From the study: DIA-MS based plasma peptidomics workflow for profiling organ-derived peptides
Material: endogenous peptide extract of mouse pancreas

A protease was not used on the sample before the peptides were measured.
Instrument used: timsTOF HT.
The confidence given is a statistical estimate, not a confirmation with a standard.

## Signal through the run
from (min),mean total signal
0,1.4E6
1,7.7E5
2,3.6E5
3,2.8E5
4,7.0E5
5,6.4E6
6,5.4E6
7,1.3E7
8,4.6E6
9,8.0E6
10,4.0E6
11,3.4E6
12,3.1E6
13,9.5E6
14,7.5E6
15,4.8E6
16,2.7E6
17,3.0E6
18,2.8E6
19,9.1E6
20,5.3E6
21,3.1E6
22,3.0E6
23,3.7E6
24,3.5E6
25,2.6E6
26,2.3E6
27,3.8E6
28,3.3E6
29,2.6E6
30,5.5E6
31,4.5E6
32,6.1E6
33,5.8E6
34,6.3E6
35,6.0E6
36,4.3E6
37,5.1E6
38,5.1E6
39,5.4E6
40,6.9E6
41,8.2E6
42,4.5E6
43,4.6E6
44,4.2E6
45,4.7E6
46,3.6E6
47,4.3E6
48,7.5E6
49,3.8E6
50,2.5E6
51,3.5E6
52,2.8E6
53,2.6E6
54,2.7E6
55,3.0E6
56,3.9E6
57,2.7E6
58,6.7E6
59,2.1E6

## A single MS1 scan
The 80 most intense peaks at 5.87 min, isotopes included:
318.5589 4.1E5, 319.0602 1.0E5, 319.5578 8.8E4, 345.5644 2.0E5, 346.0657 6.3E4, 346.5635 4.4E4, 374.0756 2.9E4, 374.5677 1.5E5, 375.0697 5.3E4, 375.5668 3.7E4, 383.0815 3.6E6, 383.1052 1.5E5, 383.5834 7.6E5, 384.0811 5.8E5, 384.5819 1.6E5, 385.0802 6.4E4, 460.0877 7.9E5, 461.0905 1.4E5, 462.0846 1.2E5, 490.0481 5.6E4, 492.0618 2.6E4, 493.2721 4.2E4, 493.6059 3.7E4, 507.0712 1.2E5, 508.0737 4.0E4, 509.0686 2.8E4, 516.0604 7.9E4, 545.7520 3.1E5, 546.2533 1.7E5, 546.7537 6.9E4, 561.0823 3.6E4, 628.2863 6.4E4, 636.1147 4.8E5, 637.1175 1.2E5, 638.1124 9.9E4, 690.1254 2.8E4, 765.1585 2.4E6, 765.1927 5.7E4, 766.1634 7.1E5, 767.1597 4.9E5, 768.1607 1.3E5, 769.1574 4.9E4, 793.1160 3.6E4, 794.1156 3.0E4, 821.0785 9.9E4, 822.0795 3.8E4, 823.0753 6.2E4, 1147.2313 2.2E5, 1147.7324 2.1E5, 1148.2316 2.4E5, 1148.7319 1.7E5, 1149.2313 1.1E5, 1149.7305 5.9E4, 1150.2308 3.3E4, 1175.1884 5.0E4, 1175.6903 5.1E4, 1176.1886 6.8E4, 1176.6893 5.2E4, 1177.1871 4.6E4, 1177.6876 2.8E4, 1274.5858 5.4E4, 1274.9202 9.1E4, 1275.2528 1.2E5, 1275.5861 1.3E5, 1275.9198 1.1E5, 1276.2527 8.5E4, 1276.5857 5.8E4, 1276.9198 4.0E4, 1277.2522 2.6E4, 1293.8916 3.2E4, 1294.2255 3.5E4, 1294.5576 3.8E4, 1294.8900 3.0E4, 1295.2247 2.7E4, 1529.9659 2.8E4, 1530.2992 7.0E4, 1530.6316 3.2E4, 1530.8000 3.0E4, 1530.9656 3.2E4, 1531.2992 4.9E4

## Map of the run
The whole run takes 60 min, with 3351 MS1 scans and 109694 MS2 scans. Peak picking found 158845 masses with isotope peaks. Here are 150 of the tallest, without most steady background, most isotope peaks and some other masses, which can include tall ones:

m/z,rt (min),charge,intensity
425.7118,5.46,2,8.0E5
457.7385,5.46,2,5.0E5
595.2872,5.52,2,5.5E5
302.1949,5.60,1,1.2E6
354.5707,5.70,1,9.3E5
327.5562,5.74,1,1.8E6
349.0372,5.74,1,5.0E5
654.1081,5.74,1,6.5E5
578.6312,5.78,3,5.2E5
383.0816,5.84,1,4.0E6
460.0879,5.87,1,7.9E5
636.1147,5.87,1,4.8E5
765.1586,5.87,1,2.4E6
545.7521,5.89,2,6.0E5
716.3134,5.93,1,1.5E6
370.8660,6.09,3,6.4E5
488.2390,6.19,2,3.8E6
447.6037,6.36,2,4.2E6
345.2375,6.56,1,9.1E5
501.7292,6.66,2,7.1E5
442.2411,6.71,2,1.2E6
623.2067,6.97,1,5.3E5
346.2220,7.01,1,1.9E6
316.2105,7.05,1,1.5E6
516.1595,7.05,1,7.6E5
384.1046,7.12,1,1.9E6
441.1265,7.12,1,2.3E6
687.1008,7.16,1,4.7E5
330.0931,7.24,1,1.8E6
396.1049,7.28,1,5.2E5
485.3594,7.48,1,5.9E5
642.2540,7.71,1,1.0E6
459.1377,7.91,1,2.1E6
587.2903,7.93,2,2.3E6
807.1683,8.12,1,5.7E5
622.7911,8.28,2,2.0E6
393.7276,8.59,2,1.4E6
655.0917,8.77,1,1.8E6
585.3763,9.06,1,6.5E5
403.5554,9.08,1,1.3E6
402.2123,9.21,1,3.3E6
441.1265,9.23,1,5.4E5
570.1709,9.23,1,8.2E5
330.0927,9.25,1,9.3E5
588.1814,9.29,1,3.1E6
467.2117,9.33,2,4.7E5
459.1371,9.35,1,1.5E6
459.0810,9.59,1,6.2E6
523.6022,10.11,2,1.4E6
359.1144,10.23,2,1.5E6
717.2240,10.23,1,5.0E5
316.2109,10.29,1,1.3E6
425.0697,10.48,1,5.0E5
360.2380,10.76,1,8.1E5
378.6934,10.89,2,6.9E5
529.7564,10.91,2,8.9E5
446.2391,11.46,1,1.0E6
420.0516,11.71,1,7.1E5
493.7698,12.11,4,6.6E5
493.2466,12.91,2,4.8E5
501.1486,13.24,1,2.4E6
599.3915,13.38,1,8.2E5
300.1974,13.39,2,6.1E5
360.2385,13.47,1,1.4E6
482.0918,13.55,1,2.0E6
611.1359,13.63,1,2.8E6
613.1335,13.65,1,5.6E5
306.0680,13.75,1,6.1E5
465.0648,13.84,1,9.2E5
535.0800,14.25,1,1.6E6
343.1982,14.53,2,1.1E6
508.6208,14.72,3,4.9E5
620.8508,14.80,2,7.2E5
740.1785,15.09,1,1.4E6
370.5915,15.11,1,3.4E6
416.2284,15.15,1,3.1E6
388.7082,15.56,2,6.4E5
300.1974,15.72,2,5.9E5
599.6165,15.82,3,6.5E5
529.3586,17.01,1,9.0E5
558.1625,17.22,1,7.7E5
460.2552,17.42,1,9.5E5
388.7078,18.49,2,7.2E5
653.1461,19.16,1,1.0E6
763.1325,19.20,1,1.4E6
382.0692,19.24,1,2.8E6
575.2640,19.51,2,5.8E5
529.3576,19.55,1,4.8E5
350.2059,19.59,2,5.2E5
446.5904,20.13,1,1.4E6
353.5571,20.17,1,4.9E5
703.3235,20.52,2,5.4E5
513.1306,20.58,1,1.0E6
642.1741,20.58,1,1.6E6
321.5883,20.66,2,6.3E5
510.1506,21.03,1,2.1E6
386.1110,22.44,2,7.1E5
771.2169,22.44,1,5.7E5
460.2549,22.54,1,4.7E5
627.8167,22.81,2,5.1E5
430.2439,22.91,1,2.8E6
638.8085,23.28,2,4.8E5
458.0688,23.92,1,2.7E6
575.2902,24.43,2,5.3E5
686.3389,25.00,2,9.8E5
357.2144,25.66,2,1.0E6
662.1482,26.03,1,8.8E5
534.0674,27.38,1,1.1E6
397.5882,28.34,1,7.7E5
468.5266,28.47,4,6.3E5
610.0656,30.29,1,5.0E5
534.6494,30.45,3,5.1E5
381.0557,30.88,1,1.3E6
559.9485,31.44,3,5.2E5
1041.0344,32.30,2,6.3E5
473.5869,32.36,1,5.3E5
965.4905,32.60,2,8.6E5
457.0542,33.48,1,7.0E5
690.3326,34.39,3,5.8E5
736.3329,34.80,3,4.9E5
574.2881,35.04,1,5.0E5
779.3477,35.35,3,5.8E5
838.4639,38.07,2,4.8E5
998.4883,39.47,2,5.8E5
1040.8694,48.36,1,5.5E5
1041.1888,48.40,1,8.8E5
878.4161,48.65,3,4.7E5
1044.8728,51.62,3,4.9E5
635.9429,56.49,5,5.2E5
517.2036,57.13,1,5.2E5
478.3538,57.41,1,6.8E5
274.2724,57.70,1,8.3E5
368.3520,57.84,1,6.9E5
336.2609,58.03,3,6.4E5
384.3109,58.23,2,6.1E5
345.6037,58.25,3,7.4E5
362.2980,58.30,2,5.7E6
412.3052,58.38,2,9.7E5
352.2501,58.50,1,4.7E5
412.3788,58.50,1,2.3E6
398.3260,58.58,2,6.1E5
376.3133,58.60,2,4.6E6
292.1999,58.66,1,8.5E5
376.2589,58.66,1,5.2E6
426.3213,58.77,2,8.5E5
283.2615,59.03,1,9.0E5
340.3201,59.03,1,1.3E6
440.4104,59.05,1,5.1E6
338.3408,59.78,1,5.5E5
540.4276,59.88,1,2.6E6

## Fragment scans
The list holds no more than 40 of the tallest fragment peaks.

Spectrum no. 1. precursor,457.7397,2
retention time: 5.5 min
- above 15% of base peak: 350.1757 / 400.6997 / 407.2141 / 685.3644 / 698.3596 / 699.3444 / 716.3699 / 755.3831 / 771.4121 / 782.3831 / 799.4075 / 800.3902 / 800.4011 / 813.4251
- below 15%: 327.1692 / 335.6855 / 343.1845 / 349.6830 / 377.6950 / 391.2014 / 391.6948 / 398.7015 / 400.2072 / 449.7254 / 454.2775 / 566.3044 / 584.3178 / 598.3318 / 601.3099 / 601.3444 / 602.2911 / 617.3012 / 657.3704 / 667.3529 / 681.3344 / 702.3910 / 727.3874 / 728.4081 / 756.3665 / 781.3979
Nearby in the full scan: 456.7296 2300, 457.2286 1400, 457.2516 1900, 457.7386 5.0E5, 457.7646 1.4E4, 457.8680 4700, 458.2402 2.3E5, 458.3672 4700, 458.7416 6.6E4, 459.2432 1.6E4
Interpretation: TPVRSGSNP
Reliability: 0.99
Competing matches: none found
Protein: Islet amyloid polypeptide (Iapp, P12968)
Explained peaks:
343.1845 b7++
349.6830 y7-H2O++
350.1757 y7-NH3++
391.2014 b8-H2O++
391.6948 b8-NH3++
398.7015 y8-NH3++
400.2072 b8++
407.2141 y8++
454.2775 b4
584.3178 PVRSGS internal
598.3318 b6
617.3012 y6
657.3704 a7
667.3529 b7-H2O
685.3644 b7
698.3596 y7-H2O
699.3444 y7-NH3
716.3699 y7
771.4121 a8
781.3979 b8-H2O
782.3831 b8-NH3
799.4075 b8
813.4251 y8

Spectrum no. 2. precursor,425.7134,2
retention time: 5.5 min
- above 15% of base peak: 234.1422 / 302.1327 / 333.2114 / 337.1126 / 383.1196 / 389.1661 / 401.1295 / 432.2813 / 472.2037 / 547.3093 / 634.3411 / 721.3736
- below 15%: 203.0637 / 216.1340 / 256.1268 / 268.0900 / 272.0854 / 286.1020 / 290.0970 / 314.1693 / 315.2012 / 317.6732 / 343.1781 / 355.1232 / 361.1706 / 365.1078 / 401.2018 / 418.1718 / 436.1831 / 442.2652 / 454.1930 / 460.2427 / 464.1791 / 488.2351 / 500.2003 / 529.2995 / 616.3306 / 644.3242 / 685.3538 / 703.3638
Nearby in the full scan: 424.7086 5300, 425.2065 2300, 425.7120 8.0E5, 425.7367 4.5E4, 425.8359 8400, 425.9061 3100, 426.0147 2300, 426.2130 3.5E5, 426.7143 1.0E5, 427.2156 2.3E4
Interpretation: ESSDVVSK
Reliability: 0.99
Competing matches: none found
Protein: Keratin, type II cytoskeletal 8 (Krt8, P11679) (or a close relative)
Explained peaks:
216.1340 y2-H2O
234.1422 y2
272.0854 SSD-H2O internal
286.1020 b3-H2O
290.0970 SSD internal
302.1327 SDV internal
314.1693 DVV internal
315.2012 y3-H2O
317.6732 y6++
333.2114 y3
389.1661 SSDV internal
401.1295 b4-H2O
401.2018 SDVV internal
432.2813 y4
500.2003 b5-H2O
529.2995 y5-H2O
547.3093 y5
616.3306 y6-H2O
634.3411 y6
703.3638 y7-H2O
721.3736 y7

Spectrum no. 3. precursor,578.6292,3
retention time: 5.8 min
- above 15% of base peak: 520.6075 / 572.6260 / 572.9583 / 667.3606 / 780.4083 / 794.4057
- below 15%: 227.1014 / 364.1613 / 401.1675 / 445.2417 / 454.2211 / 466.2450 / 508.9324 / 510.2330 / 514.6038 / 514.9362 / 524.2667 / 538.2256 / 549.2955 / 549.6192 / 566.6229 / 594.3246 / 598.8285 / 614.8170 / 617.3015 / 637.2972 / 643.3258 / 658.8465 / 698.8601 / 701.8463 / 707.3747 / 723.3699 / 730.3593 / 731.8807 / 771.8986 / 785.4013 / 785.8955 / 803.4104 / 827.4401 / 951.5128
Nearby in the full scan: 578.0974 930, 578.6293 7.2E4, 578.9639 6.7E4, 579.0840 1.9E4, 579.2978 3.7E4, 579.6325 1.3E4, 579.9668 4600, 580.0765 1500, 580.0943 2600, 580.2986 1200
Interpretation: SSPEHVNRPINGNGKQ
Reliability: 0.99
Competing matches: none found
Protein: Glutathione S-transferase P 1 (Gstp1, P19157) (or a close relative)
Explained peaks:
227.1014 PE internal
364.1613 PEH internal
401.1675 b4
454.2211 b8++
510.2330 a5
520.6075 y14+++
538.2256 b5
549.2955 y10++
549.6192 y15+++
572.6260 precursor-H2O+++
572.9583 precursor-NH3+++
598.8285 y11++
617.3015 y6
637.2972 b6
658.8465 y12-NH3++
667.3606 y12++
701.8463 b13++
723.3699 y13-NH3++
730.3593 b14++
731.8807 y13++
771.8986 y14-NH3++
780.4083 y14++
785.4013 b15-H2O++
785.8955 b15-NH3++
794.4057 b15++
827.4401 y8

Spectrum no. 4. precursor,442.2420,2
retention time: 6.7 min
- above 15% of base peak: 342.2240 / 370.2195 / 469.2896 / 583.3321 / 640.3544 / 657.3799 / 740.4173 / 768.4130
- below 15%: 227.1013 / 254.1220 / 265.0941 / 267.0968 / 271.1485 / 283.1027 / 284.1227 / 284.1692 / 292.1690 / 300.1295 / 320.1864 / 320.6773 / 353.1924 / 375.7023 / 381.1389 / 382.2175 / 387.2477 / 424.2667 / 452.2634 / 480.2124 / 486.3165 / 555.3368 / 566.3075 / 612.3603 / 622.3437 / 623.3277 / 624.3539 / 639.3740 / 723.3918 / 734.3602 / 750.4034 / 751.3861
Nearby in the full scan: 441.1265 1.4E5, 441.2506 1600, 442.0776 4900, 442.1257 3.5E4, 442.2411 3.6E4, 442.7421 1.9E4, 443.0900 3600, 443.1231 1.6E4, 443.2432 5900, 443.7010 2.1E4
Interpretation: RNVVNGQP
Reliability: 0.99
Competing matches: none found
Protein: Pancreatic alpha-amylase 2a5 (Amy2a5, P00688) (or a close relative)
Explained peaks:
227.1013 y2-NH3
254.1220 b2-NH3
271.1485 b2
284.1227 y3-NH3
292.1690 b5++
300.1295 NGQ internal
320.6773 b6++
342.2240 a3
353.1924 b3-NH3
370.2195 b3
375.7023 b7-H2O++
452.2634 b4-NH3
469.2896 b4
555.3368 a5
566.3075 b5-NH3
583.3321 b5
612.3603 a6
622.3437 b6-H2O
623.3277 b6-NH3
640.3544 b6
740.4173 a7
750.4034 b7-H2O
751.3861 b7-NH3
768.4130 b7

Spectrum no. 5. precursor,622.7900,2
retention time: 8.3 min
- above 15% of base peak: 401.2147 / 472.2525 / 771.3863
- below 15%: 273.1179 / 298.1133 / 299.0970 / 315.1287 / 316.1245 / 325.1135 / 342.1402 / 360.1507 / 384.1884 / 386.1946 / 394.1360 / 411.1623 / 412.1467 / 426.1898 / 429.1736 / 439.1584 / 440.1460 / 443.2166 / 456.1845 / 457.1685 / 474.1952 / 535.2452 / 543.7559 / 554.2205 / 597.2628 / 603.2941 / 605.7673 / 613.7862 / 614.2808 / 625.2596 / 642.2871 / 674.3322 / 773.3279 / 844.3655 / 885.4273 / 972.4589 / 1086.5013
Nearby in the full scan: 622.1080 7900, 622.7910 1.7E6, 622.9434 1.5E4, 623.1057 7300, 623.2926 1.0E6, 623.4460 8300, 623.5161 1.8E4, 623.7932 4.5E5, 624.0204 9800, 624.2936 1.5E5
Interpretation: SANSNPAMAPRE
Reliability: 0.99
Competing matches: none found
Protein: Somatostatin (Sst, P60041)
Explained peaks:
273.1179 b3
298.1133 NSN-H2O internal
316.1245 NSN internal
342.1402 b4-H2O
360.1507 b4
384.1884 y3-NH3
386.1946 y7++
401.2147 y3
443.2166 y8++
456.1845 b5-H2O
457.1685 b5-NH3
472.2525 y4
474.1952 b5
535.2452 y10-NH3++
543.7559 y10++
554.2205 b6-NH3
603.2941 y5
613.7862 precursor-H2O++
614.2808 precursor-NH3++
625.2596 b7-NH3
642.2871 b7
674.3322 y6
771.3863 y7
773.3279 b8
844.3655 b9
885.4273 y8
972.4589 y9
1086.5013 y10

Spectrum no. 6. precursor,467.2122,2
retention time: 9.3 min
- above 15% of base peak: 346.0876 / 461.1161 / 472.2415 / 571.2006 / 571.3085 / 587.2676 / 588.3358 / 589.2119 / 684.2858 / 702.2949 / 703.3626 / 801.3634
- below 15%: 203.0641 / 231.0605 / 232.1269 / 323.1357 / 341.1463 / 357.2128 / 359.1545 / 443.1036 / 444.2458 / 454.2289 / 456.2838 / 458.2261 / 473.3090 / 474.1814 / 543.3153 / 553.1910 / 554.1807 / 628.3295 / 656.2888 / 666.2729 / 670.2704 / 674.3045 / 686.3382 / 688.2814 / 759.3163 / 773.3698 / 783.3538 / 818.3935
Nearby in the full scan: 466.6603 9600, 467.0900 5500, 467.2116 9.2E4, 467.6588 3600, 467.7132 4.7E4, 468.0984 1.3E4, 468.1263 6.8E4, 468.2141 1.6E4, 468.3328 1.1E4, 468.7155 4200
Interpretation: DDDDKIVGG
Reliability: 0.99
Competing matches: none found
Protein: Trypsin-4 (Try4, Q9R0T7) (or a close relative)
Explained peaks:
203.0641 a2
231.0605 b2
232.1269 y3
346.0876 b3
357.2128 DKI internal
359.1545 DDK internal
443.1036 b4-H2O
456.2838 y5-NH3
461.1161 b4
472.2415 DDKI internal
473.3090 y5
474.1814 DDDK internal
571.2006 b5-H2O
571.3085 y6-NH3
588.3358 y6
589.2119 b5
674.3045 a6
684.2858 b6-H2O
686.3382 y7-NH3
702.2949 b6
703.3626 y7
773.3698 a7
783.3538 b7-H2O
801.3634 b7
818.3935 y8

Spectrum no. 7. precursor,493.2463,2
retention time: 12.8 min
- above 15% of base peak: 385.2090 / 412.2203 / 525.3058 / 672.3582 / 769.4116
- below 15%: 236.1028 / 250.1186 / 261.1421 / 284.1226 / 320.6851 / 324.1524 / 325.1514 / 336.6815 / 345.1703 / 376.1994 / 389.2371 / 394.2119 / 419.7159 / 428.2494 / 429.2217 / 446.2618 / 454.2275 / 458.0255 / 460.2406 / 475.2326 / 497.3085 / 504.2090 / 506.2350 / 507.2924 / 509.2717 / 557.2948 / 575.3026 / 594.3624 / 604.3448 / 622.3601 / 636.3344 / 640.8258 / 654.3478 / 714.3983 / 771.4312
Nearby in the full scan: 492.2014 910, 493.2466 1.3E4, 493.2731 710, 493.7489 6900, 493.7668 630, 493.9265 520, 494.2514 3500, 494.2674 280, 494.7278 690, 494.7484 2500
Interpretation: (ac)-SSPPEGKLE
Reliability: 0.99
Competing matches: none found
Protein: Death-associated protein 1 (Dap, Q91XC8)
Explained peaks:
261.1421 y2
284.1226 PEG internal
324.1524 PPE internal
336.6815 y6++
376.1994 y7-H2O++
385.2090 y7++
389.2371 y3
412.2203 PEGK internal
419.7159 b8++
428.2494 y4-H2O
446.2618 y4
509.2717 PPEGK internal
525.3058 PEGKL internal
557.2948 y5-H2O
575.3026 y5
622.3601 PPEGKL internal
654.3478 y6-H2O
672.3582 y6
769.4116 y7

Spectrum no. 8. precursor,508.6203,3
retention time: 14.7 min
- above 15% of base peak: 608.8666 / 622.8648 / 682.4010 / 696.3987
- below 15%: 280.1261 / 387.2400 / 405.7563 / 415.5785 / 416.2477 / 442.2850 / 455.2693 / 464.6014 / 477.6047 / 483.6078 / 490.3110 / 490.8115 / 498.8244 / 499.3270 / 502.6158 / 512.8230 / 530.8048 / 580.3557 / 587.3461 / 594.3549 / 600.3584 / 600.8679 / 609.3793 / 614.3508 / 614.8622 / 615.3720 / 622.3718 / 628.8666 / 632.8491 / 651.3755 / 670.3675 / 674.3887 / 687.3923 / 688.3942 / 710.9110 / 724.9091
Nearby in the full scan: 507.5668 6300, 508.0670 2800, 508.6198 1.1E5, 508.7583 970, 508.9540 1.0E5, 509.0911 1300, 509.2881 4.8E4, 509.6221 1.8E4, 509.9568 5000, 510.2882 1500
Interpretation: ALKRQGRTLYGFGG
Reliability: 0.99
Competing matches: none found
Protein: Histone H4 (H4c1, P62806)
Explained peaks:
280.1261 y3
405.7563 b7++
502.6158 precursor-H2O+++
512.8230 b9++
580.3557 b5-NH3
594.3549 b10++
614.3508 b11-NH3++
622.8648 b11++
670.3675 y12++
687.3923 b12-H2O++
696.3987 b12++
724.9091 b13++

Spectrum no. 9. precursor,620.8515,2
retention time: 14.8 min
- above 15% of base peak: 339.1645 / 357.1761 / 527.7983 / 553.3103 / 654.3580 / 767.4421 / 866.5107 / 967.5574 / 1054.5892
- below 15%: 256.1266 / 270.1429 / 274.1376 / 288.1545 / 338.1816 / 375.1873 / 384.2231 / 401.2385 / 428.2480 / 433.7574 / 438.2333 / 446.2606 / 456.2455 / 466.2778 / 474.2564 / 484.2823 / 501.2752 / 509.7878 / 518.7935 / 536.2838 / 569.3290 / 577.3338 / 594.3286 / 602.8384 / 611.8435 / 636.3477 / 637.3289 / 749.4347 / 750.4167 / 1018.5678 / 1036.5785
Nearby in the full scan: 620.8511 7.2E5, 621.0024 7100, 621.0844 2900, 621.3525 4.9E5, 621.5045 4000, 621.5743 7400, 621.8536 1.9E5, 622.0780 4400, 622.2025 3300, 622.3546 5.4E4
Interpretation: SVSTVLTSKYR
Reliability: 0.99
Competing matches: none found
Protein: Hemoglobin subunit alpha (Hba, P01942) (or a close relative)
Explained peaks:
256.1266 b3-H2O
270.1429 VST-H2O internal
274.1376 b3
288.1545 VST internal
338.1816 y2
357.1761 b4-H2O
375.1873 b4
384.2231 y6++
401.2385 STVL internal
433.7574 y7++
446.2606 a5
456.2455 b5-H2O
466.2778 y3
474.2564 b5
484.2823 y8++
518.7935 y9-H2O++
527.7983 y9++
536.2838 y4-NH3
553.3103 y4
569.3290 b6-H2O
577.3338 y10++
611.8435 precursor-H2O++
636.3477 y5-H2O
637.3289 y5-NH3
654.3580 y5
749.4347 y6-H2O
750.4167 y6-NH3
767.4421 y6
866.5107 y7
967.5574 y8
1036.5785 y9-H2O
1054.5892 y9

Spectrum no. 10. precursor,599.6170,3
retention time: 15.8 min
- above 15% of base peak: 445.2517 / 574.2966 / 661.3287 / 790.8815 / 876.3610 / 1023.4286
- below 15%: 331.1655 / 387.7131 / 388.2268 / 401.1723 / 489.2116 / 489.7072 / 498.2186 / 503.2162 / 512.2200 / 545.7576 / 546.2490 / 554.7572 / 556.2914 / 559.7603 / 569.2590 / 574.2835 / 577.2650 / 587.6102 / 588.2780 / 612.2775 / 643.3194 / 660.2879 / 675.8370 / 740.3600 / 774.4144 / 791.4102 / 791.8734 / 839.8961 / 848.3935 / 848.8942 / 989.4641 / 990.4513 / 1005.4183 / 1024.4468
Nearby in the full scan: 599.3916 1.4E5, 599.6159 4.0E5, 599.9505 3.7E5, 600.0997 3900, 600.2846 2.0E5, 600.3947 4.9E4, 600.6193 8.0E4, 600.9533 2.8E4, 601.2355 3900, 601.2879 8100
Interpretation: TDTEDKGEFLSEGGGVR
Reliability: 0.99
Competing matches: none found
Protein: Fibrinogen alpha chain (Fga, E9PV24)
Explained peaks:
331.1655 y7++
387.7131 y8++
388.2268 y4
445.2517 y5
503.2162 b9-H2O++
512.2200 b9++
545.7576 y11-NH3++
556.2914 y6-H2O
559.7603 b10-H2O++
574.2966 y6
612.2775 b11++
643.3194 y7-H2O
661.3287 y7
675.8370 y13++
740.3600 y14++
774.4144 y8
790.8815 y15++
848.3935 y16++
848.8942 y16++ isotope
876.3610 b8
1005.4183 b9-H2O
1023.4286 b9

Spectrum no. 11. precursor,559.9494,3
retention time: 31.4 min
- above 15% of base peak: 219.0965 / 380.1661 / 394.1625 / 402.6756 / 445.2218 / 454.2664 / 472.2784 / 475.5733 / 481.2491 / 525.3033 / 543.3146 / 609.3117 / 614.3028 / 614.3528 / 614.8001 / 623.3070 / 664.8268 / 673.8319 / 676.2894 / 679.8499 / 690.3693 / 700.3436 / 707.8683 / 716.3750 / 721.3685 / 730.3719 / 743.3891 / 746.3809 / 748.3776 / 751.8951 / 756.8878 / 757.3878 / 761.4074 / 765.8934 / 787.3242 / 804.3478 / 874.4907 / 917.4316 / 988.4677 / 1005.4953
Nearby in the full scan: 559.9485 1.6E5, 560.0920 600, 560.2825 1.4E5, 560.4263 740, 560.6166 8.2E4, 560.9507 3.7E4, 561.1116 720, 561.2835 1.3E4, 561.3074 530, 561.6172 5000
Interpretation: WSRMDQLAKELTAE
Reliability: 0.99
Competing matches: none found
Protein: Chromogranin-A (Chga, P26339)
Explained peaks:
219.0965 y2
394.1625 b6-NH3++
402.6756 b6++
472.2784 KELT internal
614.3028 b10-H2O++
614.8001 b10-NH3++
623.3070 b10++
676.2894 b5
679.8499 b11++
690.3693 y6
721.3685 b12-H2O++
730.3719 b12++
743.3891 y7-H2O
746.3809 y13++
756.8878 b13-H2O++
757.3878 b13-H2O++ isotope
761.4074 y7
765.8934 b13++
787.3242 b6-NH3
804.3478 b6
874.4907 y8
917.4316 b7
988.4677 b8

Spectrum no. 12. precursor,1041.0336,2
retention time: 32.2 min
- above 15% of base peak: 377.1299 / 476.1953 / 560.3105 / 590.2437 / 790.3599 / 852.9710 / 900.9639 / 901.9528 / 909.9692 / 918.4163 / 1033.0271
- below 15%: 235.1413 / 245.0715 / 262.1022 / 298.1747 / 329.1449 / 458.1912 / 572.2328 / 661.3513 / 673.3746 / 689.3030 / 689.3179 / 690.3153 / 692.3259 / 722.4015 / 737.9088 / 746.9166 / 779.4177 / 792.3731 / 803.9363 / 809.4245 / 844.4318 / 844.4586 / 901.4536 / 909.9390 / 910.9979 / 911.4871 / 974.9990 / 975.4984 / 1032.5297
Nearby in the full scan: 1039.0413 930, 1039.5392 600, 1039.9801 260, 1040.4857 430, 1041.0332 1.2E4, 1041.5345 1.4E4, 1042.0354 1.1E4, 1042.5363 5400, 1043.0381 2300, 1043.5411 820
Interpretation: YVPVTTFKNLQTVNVDEN
Reliability: 0.99
Competing matches: none found
Protein: Large ribosomal subunit protein eL31 (Rpl31, P62900)
Explained peaks:
235.1413 a2
262.1022 y2
298.1747 PVT internal
329.1449 NVD internal
377.1299 y3
458.1912 y4-H2O
476.1953 y4
560.3105 b5
572.2328 y5-H2O
590.2437 y5
661.3513 b6
689.3030 y6
737.9088 b13-NH3++
790.3599 y7
844.4586 b15-NH3++
852.9710 b15++
900.9639 y16-H2O++
901.4536 y16-NH3++
901.9528 b16-NH3++
909.9692 y16++
918.4163 y8
974.9990 b17++
975.4984 b17++ isotope
1032.5297 precursor-NH3++

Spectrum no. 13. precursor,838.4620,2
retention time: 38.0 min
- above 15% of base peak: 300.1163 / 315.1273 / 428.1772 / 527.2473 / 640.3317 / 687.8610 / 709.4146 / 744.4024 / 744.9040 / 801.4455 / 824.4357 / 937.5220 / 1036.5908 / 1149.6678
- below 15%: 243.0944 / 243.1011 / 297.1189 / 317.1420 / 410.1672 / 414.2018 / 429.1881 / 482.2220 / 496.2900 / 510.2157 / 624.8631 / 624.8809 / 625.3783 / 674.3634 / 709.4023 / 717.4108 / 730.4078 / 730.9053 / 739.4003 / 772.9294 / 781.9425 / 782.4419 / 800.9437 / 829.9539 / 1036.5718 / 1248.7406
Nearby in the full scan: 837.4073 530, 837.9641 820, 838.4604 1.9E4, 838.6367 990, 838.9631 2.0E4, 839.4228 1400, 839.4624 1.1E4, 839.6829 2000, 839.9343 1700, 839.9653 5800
Interpretation: (ac)-AEGQVLVLDGRGHLLG
Reliability: 0.99
Competing matches: none found
Protein: Large ribosomal subunit protein uL13 (Rpl13a, P19253)
Explained peaks:
243.0944 b2
297.1189 EGQ-H2O internal
300.1163 b3
315.1273 EGQ internal
410.1672 b4-H2O
414.2018 EGQV internal
428.1772 b4
496.2900 y5
510.2157 b5-NH3
527.2473 b5
624.8809 y12++
625.3783 y12++ isotope
640.3317 b6
687.8610 b13++
709.4146 y7
717.4108 y14++
739.4003 b7
744.4024 b14++
744.9040 b14++ isotope
772.9294 y15-H2O++
781.9425 y15++
782.4419 y15++ isotope
800.9437 b15++
801.4455 b15++ isotope
824.4357 y8
829.9539 precursor-NH3++
937.5220 y9
1036.5908 y10
1149.6678 y11
1248.7406 y12

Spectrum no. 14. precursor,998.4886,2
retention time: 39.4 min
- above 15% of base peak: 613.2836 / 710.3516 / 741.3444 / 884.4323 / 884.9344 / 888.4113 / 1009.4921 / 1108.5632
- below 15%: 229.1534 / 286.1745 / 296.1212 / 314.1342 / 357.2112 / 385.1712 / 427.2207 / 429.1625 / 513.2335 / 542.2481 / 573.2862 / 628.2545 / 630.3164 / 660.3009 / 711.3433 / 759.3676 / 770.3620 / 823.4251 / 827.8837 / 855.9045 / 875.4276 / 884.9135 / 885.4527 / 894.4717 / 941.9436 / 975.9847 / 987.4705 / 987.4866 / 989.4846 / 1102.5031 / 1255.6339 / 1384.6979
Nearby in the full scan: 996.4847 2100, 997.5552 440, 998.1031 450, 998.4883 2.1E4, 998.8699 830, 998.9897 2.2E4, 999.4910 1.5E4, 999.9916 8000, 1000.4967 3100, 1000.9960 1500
Interpretation: LDPTDAQFVDAIHTDAGPI
Reliability: 0.99
Competing matches: none found
Protein: Pancreatic triacylglycerol lipase (Pnlip, Q6P8U6)
Explained peaks:
229.1534 y2
286.1745 y3
314.1342 DPT internal
357.2112 y4
385.1712 PTDA internal
427.2207 b4
429.1625 DPTD internal
513.2335 PTDAQ internal
542.2481 b5
573.2862 y6
613.2836 b6
660.3009 PTDAQF internal
710.3516 y7
741.3444 b7
823.4251 y8
855.9045 b16++
875.4276 y17-H2O++
884.4323 y17++
884.9344 y17++ isotope
888.4113 b8
894.4717 y9
941.9436 y18++
987.4705 b9
989.4846 precursor-H2O++
1009.4921 y10
1102.5031 b10
1108.5632 y11
1255.6339 y12

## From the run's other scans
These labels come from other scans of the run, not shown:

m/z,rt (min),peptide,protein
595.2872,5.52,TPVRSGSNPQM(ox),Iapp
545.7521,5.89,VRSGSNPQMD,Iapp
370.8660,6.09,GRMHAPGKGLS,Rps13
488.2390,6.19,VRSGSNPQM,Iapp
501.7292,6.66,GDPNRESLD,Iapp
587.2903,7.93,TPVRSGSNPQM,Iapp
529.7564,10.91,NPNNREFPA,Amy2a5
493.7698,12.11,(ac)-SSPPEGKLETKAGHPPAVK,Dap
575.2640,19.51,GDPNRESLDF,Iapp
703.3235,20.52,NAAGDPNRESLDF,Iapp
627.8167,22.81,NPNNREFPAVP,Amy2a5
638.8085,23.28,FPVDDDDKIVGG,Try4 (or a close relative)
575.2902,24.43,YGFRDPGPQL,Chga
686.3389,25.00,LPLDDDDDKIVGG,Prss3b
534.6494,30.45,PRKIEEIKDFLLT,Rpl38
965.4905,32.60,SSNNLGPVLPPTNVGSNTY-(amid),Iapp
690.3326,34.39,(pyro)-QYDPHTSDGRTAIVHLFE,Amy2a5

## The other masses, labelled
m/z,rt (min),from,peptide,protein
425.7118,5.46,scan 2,ESSDVVSK,Krt8 (or a close relative)
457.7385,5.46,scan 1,TPVRSGSNP,Iapp
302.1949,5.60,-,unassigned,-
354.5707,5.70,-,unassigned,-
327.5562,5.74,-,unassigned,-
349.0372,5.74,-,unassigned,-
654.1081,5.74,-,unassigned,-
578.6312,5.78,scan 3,SSPEHVNRPINGNGKQ,Gstp1 (or a close relative)
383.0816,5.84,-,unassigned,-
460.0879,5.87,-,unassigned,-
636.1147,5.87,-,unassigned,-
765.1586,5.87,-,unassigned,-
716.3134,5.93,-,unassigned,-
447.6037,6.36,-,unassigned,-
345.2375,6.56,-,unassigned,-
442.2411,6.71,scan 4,RNVVNGQP,Amy2a5 (or a close relative)
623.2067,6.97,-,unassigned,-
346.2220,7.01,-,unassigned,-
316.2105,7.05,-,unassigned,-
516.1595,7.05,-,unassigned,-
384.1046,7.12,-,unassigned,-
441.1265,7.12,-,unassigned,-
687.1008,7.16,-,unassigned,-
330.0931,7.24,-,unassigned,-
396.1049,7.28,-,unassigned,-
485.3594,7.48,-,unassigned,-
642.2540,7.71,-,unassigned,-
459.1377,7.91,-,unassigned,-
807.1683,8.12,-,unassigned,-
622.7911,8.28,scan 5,SANSNPAMAPRE,Sst
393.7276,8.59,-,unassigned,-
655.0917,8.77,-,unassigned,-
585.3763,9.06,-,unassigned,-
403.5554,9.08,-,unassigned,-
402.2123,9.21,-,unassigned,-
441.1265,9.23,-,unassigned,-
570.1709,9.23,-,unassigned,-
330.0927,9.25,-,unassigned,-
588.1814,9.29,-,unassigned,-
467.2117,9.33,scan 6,DDDDKIVGG,Try4 (or a close relative)
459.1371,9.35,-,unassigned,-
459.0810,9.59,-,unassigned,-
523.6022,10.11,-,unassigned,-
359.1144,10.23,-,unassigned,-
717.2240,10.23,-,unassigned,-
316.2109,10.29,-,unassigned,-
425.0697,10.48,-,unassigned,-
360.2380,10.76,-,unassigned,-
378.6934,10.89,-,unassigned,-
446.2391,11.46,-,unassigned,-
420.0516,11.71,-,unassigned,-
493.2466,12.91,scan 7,(ac)-SSPPEGKLE,Dap
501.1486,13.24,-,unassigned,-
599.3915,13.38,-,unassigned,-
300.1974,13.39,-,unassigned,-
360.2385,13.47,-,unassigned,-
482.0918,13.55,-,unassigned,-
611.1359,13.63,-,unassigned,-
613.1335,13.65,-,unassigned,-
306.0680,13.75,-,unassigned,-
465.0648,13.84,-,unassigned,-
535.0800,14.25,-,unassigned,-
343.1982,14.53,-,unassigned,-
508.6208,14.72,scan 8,ALKRQGRTLYGFGG,H4c1
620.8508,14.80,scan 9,SVSTVLTSKYR,Hba (or a close relative)
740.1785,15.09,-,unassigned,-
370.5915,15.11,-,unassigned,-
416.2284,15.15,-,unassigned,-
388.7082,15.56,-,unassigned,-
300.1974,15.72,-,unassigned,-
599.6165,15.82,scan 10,TDTEDKGEFLSEGGGVR,Fga
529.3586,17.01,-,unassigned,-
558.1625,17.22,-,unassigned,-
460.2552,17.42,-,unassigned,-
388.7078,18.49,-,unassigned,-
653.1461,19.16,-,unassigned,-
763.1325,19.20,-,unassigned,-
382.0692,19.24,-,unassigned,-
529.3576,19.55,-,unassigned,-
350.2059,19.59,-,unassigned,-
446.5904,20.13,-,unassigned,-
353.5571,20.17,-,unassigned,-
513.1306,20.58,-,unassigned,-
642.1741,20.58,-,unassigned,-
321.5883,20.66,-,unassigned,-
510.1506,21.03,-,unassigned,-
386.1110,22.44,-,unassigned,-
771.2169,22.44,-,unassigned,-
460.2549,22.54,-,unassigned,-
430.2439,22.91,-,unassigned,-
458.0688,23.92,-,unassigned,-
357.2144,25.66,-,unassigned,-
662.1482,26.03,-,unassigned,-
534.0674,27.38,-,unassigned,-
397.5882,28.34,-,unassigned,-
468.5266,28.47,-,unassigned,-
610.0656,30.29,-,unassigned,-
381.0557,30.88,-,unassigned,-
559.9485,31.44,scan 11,WSRMDQLAKELTAE,Chga
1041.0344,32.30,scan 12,YVPVTTFKNLQTVNVDEN,Rpl31
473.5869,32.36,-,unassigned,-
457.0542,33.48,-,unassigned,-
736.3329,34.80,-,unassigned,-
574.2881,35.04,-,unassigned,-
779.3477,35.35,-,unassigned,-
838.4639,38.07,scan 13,(ac)-AEGQVLVLDGRGHLLG,Rpl13a
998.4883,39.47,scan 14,LDPTDAQFVDAIHTDAGPI,Pnlip
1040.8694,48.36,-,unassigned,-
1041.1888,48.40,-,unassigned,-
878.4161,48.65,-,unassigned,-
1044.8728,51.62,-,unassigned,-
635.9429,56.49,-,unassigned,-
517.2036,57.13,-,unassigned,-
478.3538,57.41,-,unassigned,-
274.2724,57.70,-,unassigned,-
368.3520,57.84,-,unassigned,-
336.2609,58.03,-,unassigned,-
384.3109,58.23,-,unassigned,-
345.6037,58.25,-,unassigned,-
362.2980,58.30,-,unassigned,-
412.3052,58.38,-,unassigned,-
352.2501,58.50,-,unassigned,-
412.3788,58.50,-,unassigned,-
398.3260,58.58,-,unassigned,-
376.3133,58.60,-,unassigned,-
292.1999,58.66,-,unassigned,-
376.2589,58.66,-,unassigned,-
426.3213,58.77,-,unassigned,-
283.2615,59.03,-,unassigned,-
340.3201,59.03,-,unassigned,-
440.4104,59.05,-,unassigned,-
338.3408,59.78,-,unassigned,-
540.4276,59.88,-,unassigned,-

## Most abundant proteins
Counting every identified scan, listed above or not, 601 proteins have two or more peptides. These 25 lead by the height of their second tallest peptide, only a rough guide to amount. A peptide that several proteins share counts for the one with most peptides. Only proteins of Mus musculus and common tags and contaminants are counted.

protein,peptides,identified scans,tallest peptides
"Islet amyloid polypeptide (Iapp, P12968)",69,226,3.8E6 2.3E6 8.6E5
"Pancreatic alpha-amylase 2a5 (Amy2a5, P00688)",295,615,1.2E6 8.9E5 5.8E5
"Insulin-2 (Ins2, P01326)",113,551,1.1E6 8.8E5 8.2E5
"Insulin-1 (Ins1, P01325)",100,423,8.7E5 6.7E5 5.2E5
"Pro-glucagon (Gcg, P55095)",67,221,1.7E6 5.6E5 4.8E5
"Scavenger receptor cysteine-rich domain-containing protein DMBT1 (Dmbt1, Q60997)",146,462,6.4E5 5.5E5 5.4E5
"Chromogranin-A (Chga, P26339)",93,236,5.3E5 5.2E5 4.3E5
"Death-associated protein 1 (Dap, Q91XC8)",30,91,6.6E5 4.8E5 2.4E5
"Trypsin-4 (Try4, Q9R0T7)",61,131,4.8E5 4.7E5 1.3E5
"trypsin (Prss3b, Q9CPN9)",33,60,9.8E5 4.3E5 2.6E5
"Hemoglobin subunit alpha (Hba, P01942)",58,128,7.2E5 3.9E5 2.7E5
"Keratin, type II cytoskeletal 8 (Krt8, P11679)",87,163,8.0E5 3.5E5 1.7E5
"Beta-globin (Hbb-bs, A8DUK4)",40,86,4.0E5 3.3E5 1.0E5
"Glutathione S-transferase P 1 (Gstp1, P19157)",16,35,5.2E5 3.2E5 1.7E5
"Malate dehydrogenase, mitochondrial (Mdh2, P08249)",7,25,3.7E5 3.0E5 2.3E4
"Endoplasmic reticulum chaperone BiP (Hspa5, P20029)",42,109,4.7E5 2.6E5 2.5E5
"Pancreatic triacylglycerol lipase (Pnlip, Q6P8U6)",50,118,5.8E5 2.5E5 2.5E5
"CUB and zona pellucida-like domain-containing protein 1 (Cuzd1, P70412)",96,218,4.0E5 2.4E5 2.3E5
"Translocon-associated protein subunit beta (Ssr2, Q9CPW5)",8,25,3.6E5 2.3E5 2.5E4
"Cytochrome c oxidase subunit 6C (Cox6c, Q9CPQ1)",5,25,2.5E5 2.0E5 3300
"Protein disulfide-isomerase (P4hb, P09103)",56,162,4.1E5 1.9E5 9.4E4
"Small ribosomal subunit protein eS19 (Rps19, Q9CZX8)",21,43,3.7E5 1.7E5 1.1E5
"Large ribosomal subunit protein P2 (Rplp2, P99027)",17,25,1.9E5 1.6E5 1.1E4
"Somatostatin (Sst, P60041)",36,76,2.0E6 1.5E5 1.2E5
"Histone H2A type 2-A (Hist2h2aa1, Q6GSS7) (or a close relative)",19,52,3.0E5 1.5E5 1.2E5